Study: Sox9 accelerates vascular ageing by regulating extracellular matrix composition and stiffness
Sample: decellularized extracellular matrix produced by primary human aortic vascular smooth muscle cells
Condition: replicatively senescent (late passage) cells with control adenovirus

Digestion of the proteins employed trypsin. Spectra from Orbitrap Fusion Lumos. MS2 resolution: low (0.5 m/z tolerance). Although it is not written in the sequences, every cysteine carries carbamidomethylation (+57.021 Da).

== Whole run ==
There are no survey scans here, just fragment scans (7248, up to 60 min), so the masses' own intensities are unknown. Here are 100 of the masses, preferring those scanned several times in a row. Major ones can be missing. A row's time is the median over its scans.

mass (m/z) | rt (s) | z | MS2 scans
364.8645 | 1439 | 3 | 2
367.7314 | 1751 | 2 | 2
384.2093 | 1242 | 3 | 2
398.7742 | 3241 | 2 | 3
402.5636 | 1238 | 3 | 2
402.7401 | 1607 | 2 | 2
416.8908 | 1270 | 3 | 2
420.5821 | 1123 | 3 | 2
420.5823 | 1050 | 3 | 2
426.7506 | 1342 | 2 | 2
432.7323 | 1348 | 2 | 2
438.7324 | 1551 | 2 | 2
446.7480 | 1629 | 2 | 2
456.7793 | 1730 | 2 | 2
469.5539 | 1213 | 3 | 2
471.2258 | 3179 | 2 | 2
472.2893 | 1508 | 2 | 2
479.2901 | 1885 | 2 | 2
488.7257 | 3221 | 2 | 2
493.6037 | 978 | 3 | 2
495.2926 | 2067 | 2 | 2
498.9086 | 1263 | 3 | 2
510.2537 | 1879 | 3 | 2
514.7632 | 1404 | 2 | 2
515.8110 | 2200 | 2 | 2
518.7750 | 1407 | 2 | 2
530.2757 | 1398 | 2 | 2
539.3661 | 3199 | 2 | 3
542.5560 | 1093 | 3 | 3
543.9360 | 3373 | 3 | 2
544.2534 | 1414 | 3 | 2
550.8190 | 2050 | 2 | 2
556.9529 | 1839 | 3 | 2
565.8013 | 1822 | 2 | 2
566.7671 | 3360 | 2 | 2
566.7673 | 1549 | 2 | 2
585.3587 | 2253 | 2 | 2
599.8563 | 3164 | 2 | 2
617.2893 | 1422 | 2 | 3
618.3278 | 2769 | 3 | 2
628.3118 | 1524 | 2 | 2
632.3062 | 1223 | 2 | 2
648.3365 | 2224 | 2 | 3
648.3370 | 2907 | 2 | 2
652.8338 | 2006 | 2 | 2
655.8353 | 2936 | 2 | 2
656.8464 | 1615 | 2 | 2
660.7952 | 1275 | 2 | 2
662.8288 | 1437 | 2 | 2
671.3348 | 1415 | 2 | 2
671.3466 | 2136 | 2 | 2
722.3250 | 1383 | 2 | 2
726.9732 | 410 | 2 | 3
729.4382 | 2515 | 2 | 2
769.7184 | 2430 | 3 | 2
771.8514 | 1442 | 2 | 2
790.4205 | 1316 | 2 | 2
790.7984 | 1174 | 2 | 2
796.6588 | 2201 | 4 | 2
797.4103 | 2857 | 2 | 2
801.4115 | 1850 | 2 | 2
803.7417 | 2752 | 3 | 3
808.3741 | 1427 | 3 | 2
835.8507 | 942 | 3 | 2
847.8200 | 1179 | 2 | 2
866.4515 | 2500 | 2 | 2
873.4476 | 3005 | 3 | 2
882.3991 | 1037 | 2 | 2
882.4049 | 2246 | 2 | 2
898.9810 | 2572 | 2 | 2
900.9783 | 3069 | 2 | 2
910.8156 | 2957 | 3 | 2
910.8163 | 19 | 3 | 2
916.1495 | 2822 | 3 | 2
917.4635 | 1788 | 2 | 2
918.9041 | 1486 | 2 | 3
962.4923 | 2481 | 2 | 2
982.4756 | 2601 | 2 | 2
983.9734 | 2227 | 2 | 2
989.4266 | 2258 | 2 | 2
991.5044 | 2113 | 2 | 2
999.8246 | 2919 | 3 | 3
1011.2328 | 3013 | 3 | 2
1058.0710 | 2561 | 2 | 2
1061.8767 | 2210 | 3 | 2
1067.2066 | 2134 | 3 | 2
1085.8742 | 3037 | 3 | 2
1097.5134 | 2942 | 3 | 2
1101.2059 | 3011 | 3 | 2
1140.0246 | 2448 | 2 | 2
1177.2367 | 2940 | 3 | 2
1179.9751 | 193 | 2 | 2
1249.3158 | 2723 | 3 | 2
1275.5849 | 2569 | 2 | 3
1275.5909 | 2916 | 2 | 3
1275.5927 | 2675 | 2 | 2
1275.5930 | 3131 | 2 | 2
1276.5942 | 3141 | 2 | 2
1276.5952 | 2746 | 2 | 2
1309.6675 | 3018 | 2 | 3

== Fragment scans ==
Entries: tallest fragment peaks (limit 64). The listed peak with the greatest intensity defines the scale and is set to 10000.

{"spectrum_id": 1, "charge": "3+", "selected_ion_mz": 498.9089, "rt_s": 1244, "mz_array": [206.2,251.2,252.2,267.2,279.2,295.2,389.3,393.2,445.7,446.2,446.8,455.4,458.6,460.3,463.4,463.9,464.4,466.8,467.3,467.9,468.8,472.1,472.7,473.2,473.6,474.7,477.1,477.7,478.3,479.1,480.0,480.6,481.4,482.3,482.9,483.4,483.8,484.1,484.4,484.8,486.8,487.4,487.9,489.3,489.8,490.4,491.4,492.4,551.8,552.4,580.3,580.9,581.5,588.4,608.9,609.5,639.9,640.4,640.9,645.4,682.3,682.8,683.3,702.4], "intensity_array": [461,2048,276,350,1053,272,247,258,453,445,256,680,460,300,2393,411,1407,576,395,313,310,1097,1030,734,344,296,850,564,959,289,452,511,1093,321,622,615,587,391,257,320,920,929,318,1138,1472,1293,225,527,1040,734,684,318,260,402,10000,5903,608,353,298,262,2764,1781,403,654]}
Annotated peaks: a2+ (251.2), b2+ (279.2), b4+ (393.2), b5+ (490.4), b5+ iso1 (491.4), y11++ (551.8), y13++ (608.9), y14++ (682.3)
Rank 1: MFGGPGTASRPSSSR
Estimated confidence: 99%
Protein: Vimentin (VIM, P08670)

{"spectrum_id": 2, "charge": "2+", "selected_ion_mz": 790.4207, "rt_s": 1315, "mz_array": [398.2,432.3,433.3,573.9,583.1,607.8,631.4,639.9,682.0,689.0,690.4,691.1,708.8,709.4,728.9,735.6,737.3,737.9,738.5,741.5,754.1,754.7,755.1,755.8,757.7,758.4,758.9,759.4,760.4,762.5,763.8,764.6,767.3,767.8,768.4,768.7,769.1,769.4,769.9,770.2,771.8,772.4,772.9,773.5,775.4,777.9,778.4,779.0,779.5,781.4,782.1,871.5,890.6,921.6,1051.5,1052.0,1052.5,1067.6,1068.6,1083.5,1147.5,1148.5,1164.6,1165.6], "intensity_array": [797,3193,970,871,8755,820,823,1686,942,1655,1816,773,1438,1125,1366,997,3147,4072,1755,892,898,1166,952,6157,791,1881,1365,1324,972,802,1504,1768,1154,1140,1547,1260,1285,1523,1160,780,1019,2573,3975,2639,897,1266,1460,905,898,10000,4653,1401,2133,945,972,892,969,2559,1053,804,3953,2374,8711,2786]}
Annotated peaks: b4-H2O+ (398.2), y10++ (583.1), y11++ (639.9), y12++ (690.4), b7+ (709.4), y6+ (758.4), parent-H2O++ (781.4), y7+ (871.5), y9+ (1067.6), y9+ iso1 (1068.6), y10+ (1164.6), y10+ iso1 (1165.6)
Rank 1: EATNPPVIQEEKPK
Estimated confidence: 90%
Protein: Protein disulfide-isomerase A3 (PDIA3, P30101)

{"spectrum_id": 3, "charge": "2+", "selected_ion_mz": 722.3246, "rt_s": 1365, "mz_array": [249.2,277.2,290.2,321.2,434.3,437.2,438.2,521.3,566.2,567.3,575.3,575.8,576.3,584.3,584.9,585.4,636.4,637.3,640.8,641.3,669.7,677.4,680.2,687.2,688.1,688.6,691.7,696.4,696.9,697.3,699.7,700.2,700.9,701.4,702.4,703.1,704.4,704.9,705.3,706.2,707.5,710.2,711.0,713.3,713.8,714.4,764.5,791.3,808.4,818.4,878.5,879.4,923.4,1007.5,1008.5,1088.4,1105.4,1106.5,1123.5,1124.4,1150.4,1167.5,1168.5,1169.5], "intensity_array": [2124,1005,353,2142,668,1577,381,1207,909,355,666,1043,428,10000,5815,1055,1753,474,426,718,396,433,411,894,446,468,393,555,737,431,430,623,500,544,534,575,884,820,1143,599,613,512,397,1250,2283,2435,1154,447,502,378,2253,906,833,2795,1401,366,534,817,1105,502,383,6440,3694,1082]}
Annotated peaks: a2+ (249.2), b2+ (277.2), y3+ (321.2), y4+ (434.3), b3+ (437.2), b3+ iso1 (438.2), y5+ (521.3), b4+ (566.2), b4+ iso1 (567.3), y10++ (584.3), y6+ (636.4), y6+ iso1 (637.3), y11++ (640.8), b5+ (680.2), parent-H2O++ (713.3), y7+ (764.5), b6-NH3+ (791.3), b6+ (808.4), y8+ (878.5), y8+ iso1 (879.4), b7+ (923.4), y9+ (1007.5), y9+ iso1 (1008.5), b9-NH3+ (1106.5), b9+ (1123.5), b9+ iso1 (1124.4), y10-NH3+ (1150.4), y10+ (1167.5), y10+ iso1 (1168.5)
Rank 1: YICENQDSISSK
Estimated confidence: 99%
Protein: Albumin (ALB, P02768)

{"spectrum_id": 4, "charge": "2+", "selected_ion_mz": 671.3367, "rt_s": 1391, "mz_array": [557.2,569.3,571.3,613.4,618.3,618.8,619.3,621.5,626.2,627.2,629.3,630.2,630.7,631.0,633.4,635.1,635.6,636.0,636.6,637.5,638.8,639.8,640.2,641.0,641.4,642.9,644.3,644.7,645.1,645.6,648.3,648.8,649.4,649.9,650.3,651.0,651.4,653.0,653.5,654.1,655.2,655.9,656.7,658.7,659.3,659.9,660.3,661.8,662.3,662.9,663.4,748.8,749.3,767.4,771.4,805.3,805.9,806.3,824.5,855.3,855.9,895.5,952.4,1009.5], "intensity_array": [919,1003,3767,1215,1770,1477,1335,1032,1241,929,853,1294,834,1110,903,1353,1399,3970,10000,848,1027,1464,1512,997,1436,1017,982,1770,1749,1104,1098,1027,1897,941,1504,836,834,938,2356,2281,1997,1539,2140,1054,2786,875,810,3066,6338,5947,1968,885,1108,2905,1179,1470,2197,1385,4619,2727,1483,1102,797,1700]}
Annotated peaks: b7-H2O+ (557.2), y6+ (571.3), parent-H2O++ (662.3), y8+ (767.4), b9+ (771.4), y9+ (824.5), y10+ (895.5), y11+ (952.4), y12+ (1009.5)
Rank 1: FGQGGAGPVGGQGPR
Estimated confidence: 99%
Protein: Splicing factor, proline- and glutamine-rich (SFPQ, P23246)

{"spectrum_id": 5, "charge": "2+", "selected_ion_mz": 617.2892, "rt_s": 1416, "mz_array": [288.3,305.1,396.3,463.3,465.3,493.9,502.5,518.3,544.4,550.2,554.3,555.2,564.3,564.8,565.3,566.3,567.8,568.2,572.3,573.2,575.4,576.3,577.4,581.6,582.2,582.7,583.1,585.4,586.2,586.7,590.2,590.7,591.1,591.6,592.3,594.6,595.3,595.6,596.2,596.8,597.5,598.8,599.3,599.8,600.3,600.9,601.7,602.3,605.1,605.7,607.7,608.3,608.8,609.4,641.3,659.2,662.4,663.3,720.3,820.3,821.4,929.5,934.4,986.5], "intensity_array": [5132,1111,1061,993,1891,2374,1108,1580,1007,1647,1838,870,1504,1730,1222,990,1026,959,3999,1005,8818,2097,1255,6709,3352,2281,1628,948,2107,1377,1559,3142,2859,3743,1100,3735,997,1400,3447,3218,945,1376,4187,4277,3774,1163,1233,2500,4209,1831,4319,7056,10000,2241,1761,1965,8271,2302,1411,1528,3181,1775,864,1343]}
Annotated peaks: b3+ (305.1), y9++ (465.3), y10++ (493.9), b6-H2O+ (554.3), b6-H2O+ iso1 (555.2), b6+ (572.3), b6+ iso1 (573.2), y5+ (575.4), y5+ iso1 (576.3), parent-H2O++ (608.3), b7-H2O+ (641.3), b7+ (659.2), y6+ (662.4), y6+ iso1 (663.3), y9+ (929.5), y10+ (986.5)
Rank 1: CSGPGLSPGM(+15.99)VR
Estimated confidence: 90%
Protein: Filamin-A (FLNA, P21333)

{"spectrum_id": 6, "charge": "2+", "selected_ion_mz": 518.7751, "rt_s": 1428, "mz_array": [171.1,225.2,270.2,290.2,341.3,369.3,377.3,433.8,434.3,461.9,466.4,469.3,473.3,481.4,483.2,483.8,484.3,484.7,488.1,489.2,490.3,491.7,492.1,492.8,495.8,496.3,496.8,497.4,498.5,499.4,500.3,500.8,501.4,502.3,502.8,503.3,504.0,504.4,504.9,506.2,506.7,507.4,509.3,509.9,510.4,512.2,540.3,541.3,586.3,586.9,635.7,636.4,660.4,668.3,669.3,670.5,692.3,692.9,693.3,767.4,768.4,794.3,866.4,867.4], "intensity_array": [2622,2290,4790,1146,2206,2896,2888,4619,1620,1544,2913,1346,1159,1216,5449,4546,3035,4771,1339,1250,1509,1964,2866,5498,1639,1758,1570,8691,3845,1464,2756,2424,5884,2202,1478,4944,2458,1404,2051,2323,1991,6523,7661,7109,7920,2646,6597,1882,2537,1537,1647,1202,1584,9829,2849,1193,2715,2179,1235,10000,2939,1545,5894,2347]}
Annotated peaks: b2+ (171.1), b3+ (270.2), y2+ (290.2), b4+ (369.3), y3+ (377.3), y7++ (433.8), y8++ or a5+ (469.3), b5+ (497.4), b5+ iso1 (498.5), parent-H2O++ (509.9), y4+ (540.3), y4+ iso1 (541.3), b6+ (660.4), y5+ (668.3), y5+ iso1 (669.3), y6+ (767.4), y6+ iso1 (768.4), y7+ (866.4), y7+ iso1 (867.4)
Rank 1: VAVVQYSDR
Estimated confidence: 99%
Protein: Collagen alpha-3(VI) chain (COL6A3, P12111)

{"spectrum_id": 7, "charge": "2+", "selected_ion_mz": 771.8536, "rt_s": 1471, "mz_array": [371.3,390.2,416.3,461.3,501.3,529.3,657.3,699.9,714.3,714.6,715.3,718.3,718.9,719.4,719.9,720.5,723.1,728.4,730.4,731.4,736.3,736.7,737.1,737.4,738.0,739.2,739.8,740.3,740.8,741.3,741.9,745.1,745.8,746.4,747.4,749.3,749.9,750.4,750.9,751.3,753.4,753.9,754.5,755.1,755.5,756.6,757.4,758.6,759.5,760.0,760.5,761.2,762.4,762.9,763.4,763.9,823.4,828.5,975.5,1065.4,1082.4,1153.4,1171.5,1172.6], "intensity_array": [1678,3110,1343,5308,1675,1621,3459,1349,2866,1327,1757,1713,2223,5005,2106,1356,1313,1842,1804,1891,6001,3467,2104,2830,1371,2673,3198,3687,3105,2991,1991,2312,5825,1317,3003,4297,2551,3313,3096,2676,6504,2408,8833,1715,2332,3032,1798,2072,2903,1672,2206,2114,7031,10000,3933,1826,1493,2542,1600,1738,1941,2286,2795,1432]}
Annotated peaks: y4+ (390.2), y5+ (461.3), y7+ (657.3), y8+ (714.3), parent-H2O++ (762.9), y9+ (828.5), y10+ (975.5), b9-NH3+ (1065.4), b9+ (1082.4), b10+ (1153.4)
Rank 1: FYEQM(+15.99)NGPVAGASR
Estimated confidence: 90%
Protein: Elongation factor 1-delta (EEF1D, P29692)

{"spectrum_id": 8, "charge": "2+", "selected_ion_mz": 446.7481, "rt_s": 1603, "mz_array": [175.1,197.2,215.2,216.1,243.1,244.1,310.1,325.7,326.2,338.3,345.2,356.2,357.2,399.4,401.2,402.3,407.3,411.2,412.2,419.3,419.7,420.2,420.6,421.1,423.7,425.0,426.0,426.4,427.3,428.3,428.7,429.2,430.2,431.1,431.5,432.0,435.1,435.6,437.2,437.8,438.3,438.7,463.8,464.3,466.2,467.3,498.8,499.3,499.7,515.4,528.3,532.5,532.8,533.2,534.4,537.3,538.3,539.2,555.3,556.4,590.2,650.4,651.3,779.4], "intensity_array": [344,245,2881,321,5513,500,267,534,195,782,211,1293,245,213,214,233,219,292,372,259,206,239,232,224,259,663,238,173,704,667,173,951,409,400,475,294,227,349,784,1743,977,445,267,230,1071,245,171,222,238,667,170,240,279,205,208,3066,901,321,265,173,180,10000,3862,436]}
Annotated peaks: y1+ (175.1), a2+ (215.2), b2+ (243.1), b3+ (356.2), b3+ iso1 (357.2), b4+ (427.3), parent-H2O++ (437.8), y3+ (466.2), y3+ iso1 (467.3), y4+ (537.3), b5+ (555.3), y5+ (650.4), y5+ iso1 (651.3), y6+ (779.4)
Rank 1: LELAQYR
Estimated confidence: 99%
Protein: ATP synthase F(1) complex subunit alpha, mitochondrial (ATP5F1A, P25705)

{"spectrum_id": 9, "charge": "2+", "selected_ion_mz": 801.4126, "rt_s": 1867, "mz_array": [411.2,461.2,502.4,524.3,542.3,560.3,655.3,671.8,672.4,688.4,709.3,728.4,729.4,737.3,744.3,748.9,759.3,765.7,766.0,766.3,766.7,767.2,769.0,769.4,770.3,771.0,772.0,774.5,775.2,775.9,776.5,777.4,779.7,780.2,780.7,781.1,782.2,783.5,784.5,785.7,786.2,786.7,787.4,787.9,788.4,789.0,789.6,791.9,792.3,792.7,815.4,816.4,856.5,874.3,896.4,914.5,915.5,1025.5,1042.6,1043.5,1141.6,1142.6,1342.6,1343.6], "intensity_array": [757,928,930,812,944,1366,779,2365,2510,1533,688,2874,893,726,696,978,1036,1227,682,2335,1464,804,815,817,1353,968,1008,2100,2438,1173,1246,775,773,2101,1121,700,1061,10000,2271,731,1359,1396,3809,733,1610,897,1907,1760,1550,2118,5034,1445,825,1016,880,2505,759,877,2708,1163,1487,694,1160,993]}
Annotated peaks: b4+ (461.2), y5+ (502.4), b5-H2O+ (542.3), b5+ (560.3), b6+ (688.4), y13++ (709.3), y7+ (728.4), y7+ iso1 (729.4), b7-H2O+ (769.4), b7-NH3+ (770.3), b7+ (787.4), parent-H2O++ (792.7), y8+ (815.4), y8+ iso1 (816.4), b8-H2O+ (856.5), b8+ (874.3), y9+ (914.5), y9+ iso1 (915.5), y10-NH3+ (1025.5), y10+ (1042.6), y10+ iso1 (1043.5), y11+ (1141.6), y11+ iso1 (1142.6)
Rank 1: SPFEVQVSPEAGVQK
Estimated confidence: 99%
Protein: Filamin-C (FLNC, Q14315)

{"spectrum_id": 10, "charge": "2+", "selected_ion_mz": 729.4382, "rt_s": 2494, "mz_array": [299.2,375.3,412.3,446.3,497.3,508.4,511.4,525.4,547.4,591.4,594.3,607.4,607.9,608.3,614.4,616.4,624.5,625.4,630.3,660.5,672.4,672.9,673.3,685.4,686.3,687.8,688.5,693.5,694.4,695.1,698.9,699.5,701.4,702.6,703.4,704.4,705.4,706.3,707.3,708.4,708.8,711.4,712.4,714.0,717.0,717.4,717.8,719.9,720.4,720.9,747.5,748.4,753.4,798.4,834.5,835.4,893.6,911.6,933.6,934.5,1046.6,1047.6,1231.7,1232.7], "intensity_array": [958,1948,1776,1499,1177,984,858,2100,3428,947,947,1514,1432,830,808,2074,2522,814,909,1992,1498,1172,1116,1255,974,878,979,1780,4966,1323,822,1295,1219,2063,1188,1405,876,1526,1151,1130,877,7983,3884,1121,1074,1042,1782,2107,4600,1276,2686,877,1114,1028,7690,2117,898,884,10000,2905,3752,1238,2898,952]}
Annotated peaks: y3+ (375.3), b4+ (412.3), y4+ (446.3), a5+ (497.3), b5-NH3+ (508.4), b5+ (525.4), y5+ (547.4), b6-NH3+ (607.4), y12++ (616.4), b6+ (624.5), b6+ iso1 (625.4), y6+ (660.5), y13++ (672.9), b7-H2O+ (693.5), b7+ (711.4), b7+ iso1 (712.4), parent-H2O++ (720.4), y7+ (747.5), y7+ iso1 (748.4), y8+ (834.5), y8+ iso1 (835.4), b9-H2O+ (893.6), b9+ (911.6), y9+ (933.6), y9+ iso1 (934.5), y10+ (1046.6), y10+ iso1 (1047.6), y12+ (1231.7), y12+ iso1 (1232.7)
Rank 1: LIGQIVSSITASLR
Estimated confidence: 99%
Protein: Tubulin alpha-1A chain (TUBA1A, Q71U36) (or a close relative)

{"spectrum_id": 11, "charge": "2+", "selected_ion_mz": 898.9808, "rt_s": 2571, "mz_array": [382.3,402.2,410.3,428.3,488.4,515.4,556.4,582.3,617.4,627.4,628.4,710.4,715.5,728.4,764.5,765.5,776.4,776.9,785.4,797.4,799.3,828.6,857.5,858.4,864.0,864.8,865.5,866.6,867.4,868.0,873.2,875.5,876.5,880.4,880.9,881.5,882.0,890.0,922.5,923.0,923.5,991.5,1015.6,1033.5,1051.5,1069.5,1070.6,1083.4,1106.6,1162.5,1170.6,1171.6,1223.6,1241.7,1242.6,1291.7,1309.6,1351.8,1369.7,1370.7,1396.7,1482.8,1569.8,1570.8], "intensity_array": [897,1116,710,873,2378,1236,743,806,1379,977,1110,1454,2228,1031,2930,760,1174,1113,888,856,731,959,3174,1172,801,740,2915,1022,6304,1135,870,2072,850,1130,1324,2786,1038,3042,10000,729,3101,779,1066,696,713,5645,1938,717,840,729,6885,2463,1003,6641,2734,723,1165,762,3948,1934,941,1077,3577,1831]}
Annotated peaks: b4-H2O+ (410.3), b4+ (428.3), y4+ (488.4), b5+ (556.4), y5+ (617.4), b6+ (627.4), b7-H2O+ (710.4), b7+ (728.4), y6+ (764.5), y6+ iso1 (765.5), y14++ (785.4), b8-H2O+ (857.5), b8-H2O+ iso1 (858.4), y7+ (865.5), y7+ iso1 (866.6), b8+ (875.5), b8+ iso1 (876.5), parent-H2O++ (890.0), y8+ (922.5), b10+ (1033.5), y9-H2O+ (1051.5), y9+ (1069.5), y9+ iso1 (1070.6), b11-H2O+ (1162.5), y10+ (1170.6), y10+ iso1 (1171.6), y11+ (1241.7), y11+ iso1 (1242.6), b12-H2O+ (1291.7), b12+ (1309.6), y12-H2O+ (1351.8), y12+ (1369.7), y12+ iso1 (1370.7), b13+ (1396.7), y13+ (1482.8), y14+ (1569.8), y14+ iso1 (1570.8)
Rank 1: VQSLQATFGTFESILR
Estimated confidence: 99%
Protein: Cytoskeleton-associated protein 4 (CKAP4, Q07065)

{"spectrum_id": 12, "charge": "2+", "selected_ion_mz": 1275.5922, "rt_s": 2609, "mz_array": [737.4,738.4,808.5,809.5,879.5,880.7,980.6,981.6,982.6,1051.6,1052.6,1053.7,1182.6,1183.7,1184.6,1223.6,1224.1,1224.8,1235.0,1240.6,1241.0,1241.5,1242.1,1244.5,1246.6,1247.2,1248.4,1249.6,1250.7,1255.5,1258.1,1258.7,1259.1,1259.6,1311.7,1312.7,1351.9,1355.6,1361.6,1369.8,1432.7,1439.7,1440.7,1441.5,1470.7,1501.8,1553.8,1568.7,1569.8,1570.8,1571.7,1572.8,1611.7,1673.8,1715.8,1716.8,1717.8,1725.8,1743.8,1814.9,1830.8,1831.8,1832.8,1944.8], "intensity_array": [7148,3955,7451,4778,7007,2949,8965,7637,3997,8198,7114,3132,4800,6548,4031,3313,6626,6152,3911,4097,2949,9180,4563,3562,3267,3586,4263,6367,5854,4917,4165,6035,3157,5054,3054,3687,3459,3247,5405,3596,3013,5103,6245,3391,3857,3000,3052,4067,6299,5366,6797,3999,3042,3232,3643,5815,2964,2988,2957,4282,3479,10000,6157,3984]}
Annotated peaks: y7+ (737.4), y7+ iso1 (738.4), y8+ (808.5), y8+ iso1 (809.5), y9+ (879.5), y10+ (980.6), y11+ (1051.6), y12+ (1182.6), y13+ (1311.7), y14+ (1439.7), y15+ (1568.7), y16+ (1715.8), b15-NH3+ (1725.8), y17+ (1830.8)
Rank 1: LCYVALDFEQEMATAASSSSLEK
Estimated confidence: 99%
Protein: Actin, cytoplasmic 2 (ACTG1, P63261) (or a close relative)

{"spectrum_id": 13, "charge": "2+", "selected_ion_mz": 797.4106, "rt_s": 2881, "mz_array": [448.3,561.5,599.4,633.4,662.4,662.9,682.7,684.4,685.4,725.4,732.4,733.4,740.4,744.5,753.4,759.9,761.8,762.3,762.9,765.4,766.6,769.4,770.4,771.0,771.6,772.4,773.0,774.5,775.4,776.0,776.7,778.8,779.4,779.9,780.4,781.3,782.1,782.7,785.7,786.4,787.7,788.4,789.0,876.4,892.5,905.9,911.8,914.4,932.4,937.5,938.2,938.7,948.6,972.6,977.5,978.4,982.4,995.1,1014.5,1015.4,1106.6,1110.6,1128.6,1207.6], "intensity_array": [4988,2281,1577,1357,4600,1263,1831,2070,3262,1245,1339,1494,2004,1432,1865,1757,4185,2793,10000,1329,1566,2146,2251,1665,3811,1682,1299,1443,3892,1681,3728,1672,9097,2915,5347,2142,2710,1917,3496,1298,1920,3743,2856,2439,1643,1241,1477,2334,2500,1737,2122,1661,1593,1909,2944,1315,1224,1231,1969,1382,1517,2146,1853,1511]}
Annotated peaks: y3+ (448.3), y4+ (561.5), b6-H2O+ (599.4), y5+ (662.4), y6+ (775.4), parent-H2O++ (788.4), y7+ (876.4), b9-H2O+ (914.4), b9+ (932.4), y8+ (977.5), y8+ iso1 (978.4), y9+ (1106.6), b11-H2O+ (1128.6), y10+ (1207.6)
Rank 1: VTDATETTITISWR
Estimated confidence: 99%
Protein: Fibronectin (FN1, P02751)

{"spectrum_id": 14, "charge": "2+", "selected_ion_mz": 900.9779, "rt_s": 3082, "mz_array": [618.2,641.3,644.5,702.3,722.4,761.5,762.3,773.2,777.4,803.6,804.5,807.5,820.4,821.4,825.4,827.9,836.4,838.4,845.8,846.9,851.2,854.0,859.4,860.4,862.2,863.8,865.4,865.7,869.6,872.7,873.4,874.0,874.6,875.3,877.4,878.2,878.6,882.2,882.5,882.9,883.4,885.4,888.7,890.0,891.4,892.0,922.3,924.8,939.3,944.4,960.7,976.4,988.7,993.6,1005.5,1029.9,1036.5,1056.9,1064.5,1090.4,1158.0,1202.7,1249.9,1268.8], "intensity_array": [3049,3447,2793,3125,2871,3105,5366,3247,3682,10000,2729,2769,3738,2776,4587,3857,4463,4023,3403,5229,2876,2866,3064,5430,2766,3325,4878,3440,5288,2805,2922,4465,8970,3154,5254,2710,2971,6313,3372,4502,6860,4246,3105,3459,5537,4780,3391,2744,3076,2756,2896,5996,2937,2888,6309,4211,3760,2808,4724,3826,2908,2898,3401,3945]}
Annotated peaks: y5+ (618.2), y7+ (762.3), b8-H2O+ (807.5), b8+ (825.4), y8+ (877.4), parent-H2O++ (892.0), y9+ (976.4), y11+ (1202.7)
Rank 1: AEADIVLLVDGSWSIGR
Estimated confidence: 90%
Protein: Collagen alpha-1(XII) chain (COL12A1, Q99715)

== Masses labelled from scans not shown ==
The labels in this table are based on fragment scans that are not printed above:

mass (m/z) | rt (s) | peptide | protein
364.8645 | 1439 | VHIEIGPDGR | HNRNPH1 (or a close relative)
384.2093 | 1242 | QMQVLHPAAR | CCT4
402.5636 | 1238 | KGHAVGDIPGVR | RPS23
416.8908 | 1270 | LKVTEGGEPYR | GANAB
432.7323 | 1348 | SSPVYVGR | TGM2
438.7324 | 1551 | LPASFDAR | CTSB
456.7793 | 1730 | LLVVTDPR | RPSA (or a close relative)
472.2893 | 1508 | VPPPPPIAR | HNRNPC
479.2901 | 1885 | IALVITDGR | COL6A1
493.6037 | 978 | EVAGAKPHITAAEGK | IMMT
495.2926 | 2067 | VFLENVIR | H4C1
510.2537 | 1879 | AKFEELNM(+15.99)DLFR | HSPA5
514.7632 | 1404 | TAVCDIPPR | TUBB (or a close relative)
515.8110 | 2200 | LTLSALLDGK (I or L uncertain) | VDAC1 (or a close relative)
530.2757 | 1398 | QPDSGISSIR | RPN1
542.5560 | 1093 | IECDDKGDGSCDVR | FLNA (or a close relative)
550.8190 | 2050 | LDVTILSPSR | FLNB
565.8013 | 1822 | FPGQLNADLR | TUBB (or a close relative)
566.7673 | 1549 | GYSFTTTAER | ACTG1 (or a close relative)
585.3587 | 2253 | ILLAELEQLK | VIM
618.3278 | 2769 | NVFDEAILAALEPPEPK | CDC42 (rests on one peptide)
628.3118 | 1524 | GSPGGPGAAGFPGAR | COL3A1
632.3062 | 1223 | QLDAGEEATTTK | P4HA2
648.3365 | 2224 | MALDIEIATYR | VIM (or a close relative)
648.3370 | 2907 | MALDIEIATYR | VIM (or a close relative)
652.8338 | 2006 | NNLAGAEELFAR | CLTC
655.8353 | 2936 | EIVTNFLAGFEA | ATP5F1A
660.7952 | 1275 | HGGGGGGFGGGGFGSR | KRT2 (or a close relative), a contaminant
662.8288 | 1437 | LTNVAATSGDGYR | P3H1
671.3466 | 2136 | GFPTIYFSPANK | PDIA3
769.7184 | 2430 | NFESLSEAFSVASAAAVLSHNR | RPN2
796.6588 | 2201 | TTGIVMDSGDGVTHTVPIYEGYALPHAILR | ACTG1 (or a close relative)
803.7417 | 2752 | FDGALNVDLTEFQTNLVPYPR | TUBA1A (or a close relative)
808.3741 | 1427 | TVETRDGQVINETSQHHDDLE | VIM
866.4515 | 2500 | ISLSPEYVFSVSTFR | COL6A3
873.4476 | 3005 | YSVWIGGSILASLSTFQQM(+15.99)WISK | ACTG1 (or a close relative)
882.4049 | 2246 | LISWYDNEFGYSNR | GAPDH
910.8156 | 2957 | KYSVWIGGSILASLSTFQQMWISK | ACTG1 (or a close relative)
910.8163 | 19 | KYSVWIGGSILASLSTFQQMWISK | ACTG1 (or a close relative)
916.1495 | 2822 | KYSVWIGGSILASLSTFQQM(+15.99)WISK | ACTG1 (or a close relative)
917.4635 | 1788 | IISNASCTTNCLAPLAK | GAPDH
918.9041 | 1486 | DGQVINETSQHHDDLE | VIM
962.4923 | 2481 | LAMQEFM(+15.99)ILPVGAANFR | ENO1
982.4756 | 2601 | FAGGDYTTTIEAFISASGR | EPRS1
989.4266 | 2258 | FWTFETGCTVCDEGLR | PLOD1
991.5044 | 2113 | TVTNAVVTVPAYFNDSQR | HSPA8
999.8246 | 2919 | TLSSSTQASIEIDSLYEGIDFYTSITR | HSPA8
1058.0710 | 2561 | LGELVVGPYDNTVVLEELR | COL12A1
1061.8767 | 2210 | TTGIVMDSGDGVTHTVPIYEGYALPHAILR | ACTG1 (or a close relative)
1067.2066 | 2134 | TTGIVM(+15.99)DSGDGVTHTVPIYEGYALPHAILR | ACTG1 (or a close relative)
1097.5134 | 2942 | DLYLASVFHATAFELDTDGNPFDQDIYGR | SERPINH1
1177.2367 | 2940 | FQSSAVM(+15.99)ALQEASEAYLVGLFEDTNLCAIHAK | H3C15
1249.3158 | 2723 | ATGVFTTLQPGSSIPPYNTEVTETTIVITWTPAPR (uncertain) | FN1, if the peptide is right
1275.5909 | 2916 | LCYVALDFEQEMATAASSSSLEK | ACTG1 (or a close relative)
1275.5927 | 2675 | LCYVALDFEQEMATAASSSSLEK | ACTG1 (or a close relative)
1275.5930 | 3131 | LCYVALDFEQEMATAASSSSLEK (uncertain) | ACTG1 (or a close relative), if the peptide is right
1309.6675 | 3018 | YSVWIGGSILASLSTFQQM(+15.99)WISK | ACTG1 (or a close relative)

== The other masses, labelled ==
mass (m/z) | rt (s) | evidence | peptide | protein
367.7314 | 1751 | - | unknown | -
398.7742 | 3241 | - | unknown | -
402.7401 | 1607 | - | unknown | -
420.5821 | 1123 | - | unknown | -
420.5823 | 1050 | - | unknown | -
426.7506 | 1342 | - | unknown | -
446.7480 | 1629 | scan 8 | LELAQYR | ATP5F1A
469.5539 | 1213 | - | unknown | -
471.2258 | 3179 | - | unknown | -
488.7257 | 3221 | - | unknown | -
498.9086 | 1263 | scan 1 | MFGGPGTASRPSSSR | VIM
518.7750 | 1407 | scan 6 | VAVVQYSDR | COL6A3
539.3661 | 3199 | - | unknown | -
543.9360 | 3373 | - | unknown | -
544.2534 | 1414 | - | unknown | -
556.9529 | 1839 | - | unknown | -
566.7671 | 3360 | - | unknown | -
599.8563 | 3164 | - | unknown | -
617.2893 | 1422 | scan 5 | CSGPGLSPGM(+15.99)VR | FLNA
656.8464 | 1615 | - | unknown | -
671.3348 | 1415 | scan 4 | FGQGGAGPVGGQGPR | SFPQ
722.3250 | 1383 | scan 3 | YICENQDSISSK | ALB
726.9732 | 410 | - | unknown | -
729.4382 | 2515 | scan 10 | LIGQIVSSITASLR | TUBA1A (or a close relative)
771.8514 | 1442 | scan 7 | FYEQM(+15.99)NGPVAGASR | EEF1D
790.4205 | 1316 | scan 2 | EATNPPVIQEEKPK | PDIA3
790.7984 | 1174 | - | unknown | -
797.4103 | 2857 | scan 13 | VTDATETTITISWR | FN1
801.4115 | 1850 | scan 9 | SPFEVQVSPEAGVQK | FLNC
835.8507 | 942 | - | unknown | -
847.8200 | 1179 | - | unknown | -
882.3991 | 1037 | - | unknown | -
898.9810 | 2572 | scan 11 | VQSLQATFGTFESILR | CKAP4
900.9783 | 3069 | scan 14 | AEADIVLLVDGSWSIGR | COL12A1
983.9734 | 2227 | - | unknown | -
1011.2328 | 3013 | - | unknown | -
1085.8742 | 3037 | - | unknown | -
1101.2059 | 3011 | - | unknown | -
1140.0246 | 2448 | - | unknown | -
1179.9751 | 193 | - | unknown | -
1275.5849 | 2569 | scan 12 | LCYVALDFEQEMATAASSSSLEK | ACTG1 (or a close relative)
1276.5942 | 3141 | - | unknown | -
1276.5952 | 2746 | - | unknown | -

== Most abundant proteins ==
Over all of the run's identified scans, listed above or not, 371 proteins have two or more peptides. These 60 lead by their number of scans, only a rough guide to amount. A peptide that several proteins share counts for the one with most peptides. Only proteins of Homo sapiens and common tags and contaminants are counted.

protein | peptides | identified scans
Collagen alpha-1(XII) chain (COL12A1, Q99715) | 88 | 122
Plectin (PLEC, Q15149) | 105 | 119
Filamin-A (FLNA, P21333) | 83 | 119
Vimentin (VIM, P08670) | 44 | 115
Actin, cytoplasmic 2 (ACTG1, P63261) | 28 | 115
Myosin-9 (MYH9, P35579) | 75 | 105
Fibronectin (FN1, P02751) | 61 | 101
Collagen alpha-3(VI) chain (COL6A3, P12111) | 62 | 78
Clathrin heavy chain 1 (CLTC, Q00610) | 42 | 53
Tenascin (TNC, P24821) | 44 | 51
Alpha-actinin-1 (ACTN1, P12814) | 33 | 51
Talin-1 (TLN1, Q9Y490) | 39 | 48
Spectrin alpha chain, non-erythrocytic 1 (SPTAN1, Q13813) | 37 | 42
Tubulin beta chain (TUBB, P07437) | 23 | 42
Tubulin alpha-1A chain (TUBA1A, Q71U36) (or a close relative) | 21 | 42
Cytoskeleton-associated protein 4 (CKAP4, Q07065) | 26 | 40
Thrombospondin-1 (THBS1, P07996) | 30 | 39
Fibrillin-1 (FBN1, P35555) | 34 | 38
Alpha-actinin-4 (ACTN4, O43707) | 26 | 36
Endoplasmic reticulum chaperone BiP (HSPA5, P11021) | 25 | 36
Serpin H1 (SERPINH1, P50454) | 21 | 35
Filamin-C (FLNC, Q14315) | 32 | 33
Prelamin-A/C (LMNA, P02545) | 28 | 32
Pyruvate kinase PKM (PKM, P14618) | 22 | 32
Heat shock cognate 71 kDa protein (HSPA8, P11142) | 20 | 31
Spectrin beta chain, non-erythrocytic 1 (SPTBN1, Q01082) | 27 | 30
Ribosome-binding protein 1 (RRBP1, Q9P2E9) | 25 | 30
ATP synthase F(1) complex subunit beta, mitochondrial (ATP5F1B, P06576) | 18 | 29
Major vault protein (MVP, Q14764) | 24 | 27
Annexin A2 (ANXA2, P07355) | 19 | 27
ATP synthase F(1) complex subunit alpha, mitochondrial (ATP5F1A, P25705) | 19 | 27
Neutral alpha-glucosidase AB (GANAB, Q14697) | 22 | 25
Glyceraldehyde-3-phosphate dehydrogenase (GAPDH, P04406) | 15 | 25
Protein disulfide-isomerase A3 (PDIA3, P30101) | 19 | 24
Protein disulfide-isomerase (P4HB, P07237) | 18 | 24
Microtubule-associated protein 1B (MAP1B, P46821) | 21 | 23
Endoplasmin (HSP90B1, P14625) | 19 | 23
Keratin, type II cytoskeletal 1 (KRT1, P04264), a common contaminant | 17 | 23
Protein-glutamine gamma-glutamyltransferase 2 (TGM2, P21980) | 17 | 23
Heat shock protein HSP 90-beta (HSP90AB1, P08238) | 19 | 22
Keratin, type I cytoskeletal 10 (KRT10, P13645), a common contaminant | 19 | 22
Filamin-B (FLNB, O75369) | 21 | 21
Tropomyosin alpha-4 chain (TPM4, P67936) | 15 | 21
Transforming growth factor-beta-induced protein ig-h3 (TGFBI, Q15582) | 14 | 21
Calreticulin (CALR, P27797) | 12 | 21
Collagen alpha-1(I) chain (COL1A1, P02452) | 18 | 20
Keratin, type I cytoskeletal 9 (KRT9, P35527), a common contaminant | 16 | 20
Non-selective voltage-gated ion channel VDAC1 (VDAC1, P21796) | 14 | 19
Elongation factor 2 (EEF2, P13639) | 14 | 19
Alpha-enolase (ENO1, P06733) | 13 | 19
Aminopeptidase N (ANPEP, P15144) | 15 | 18
Moesin (MSN, P26038) | 15 | 18
Cytoplasmic dynein 1 heavy chain 1 (DYNC1H1, Q14204) | 16 | 17
5'-nucleotidase (NT5E, P21589) | 14 | 17
Collagen alpha-1(VI) chain (COL6A1, P12109) | 12 | 17
Vinculin (VCL, P18206) | 15 | 16
Transitional endoplasmic reticulum ATPase (VCP, P55072) | 14 | 16
Annexin A1 (ANXA1, P04083) | 12 | 15
Fructose-bisphosphate aldolase A (ALDOA, P04075) | 13 | 14
Annexin A5 (ANXA5, P08758) | 13 | 14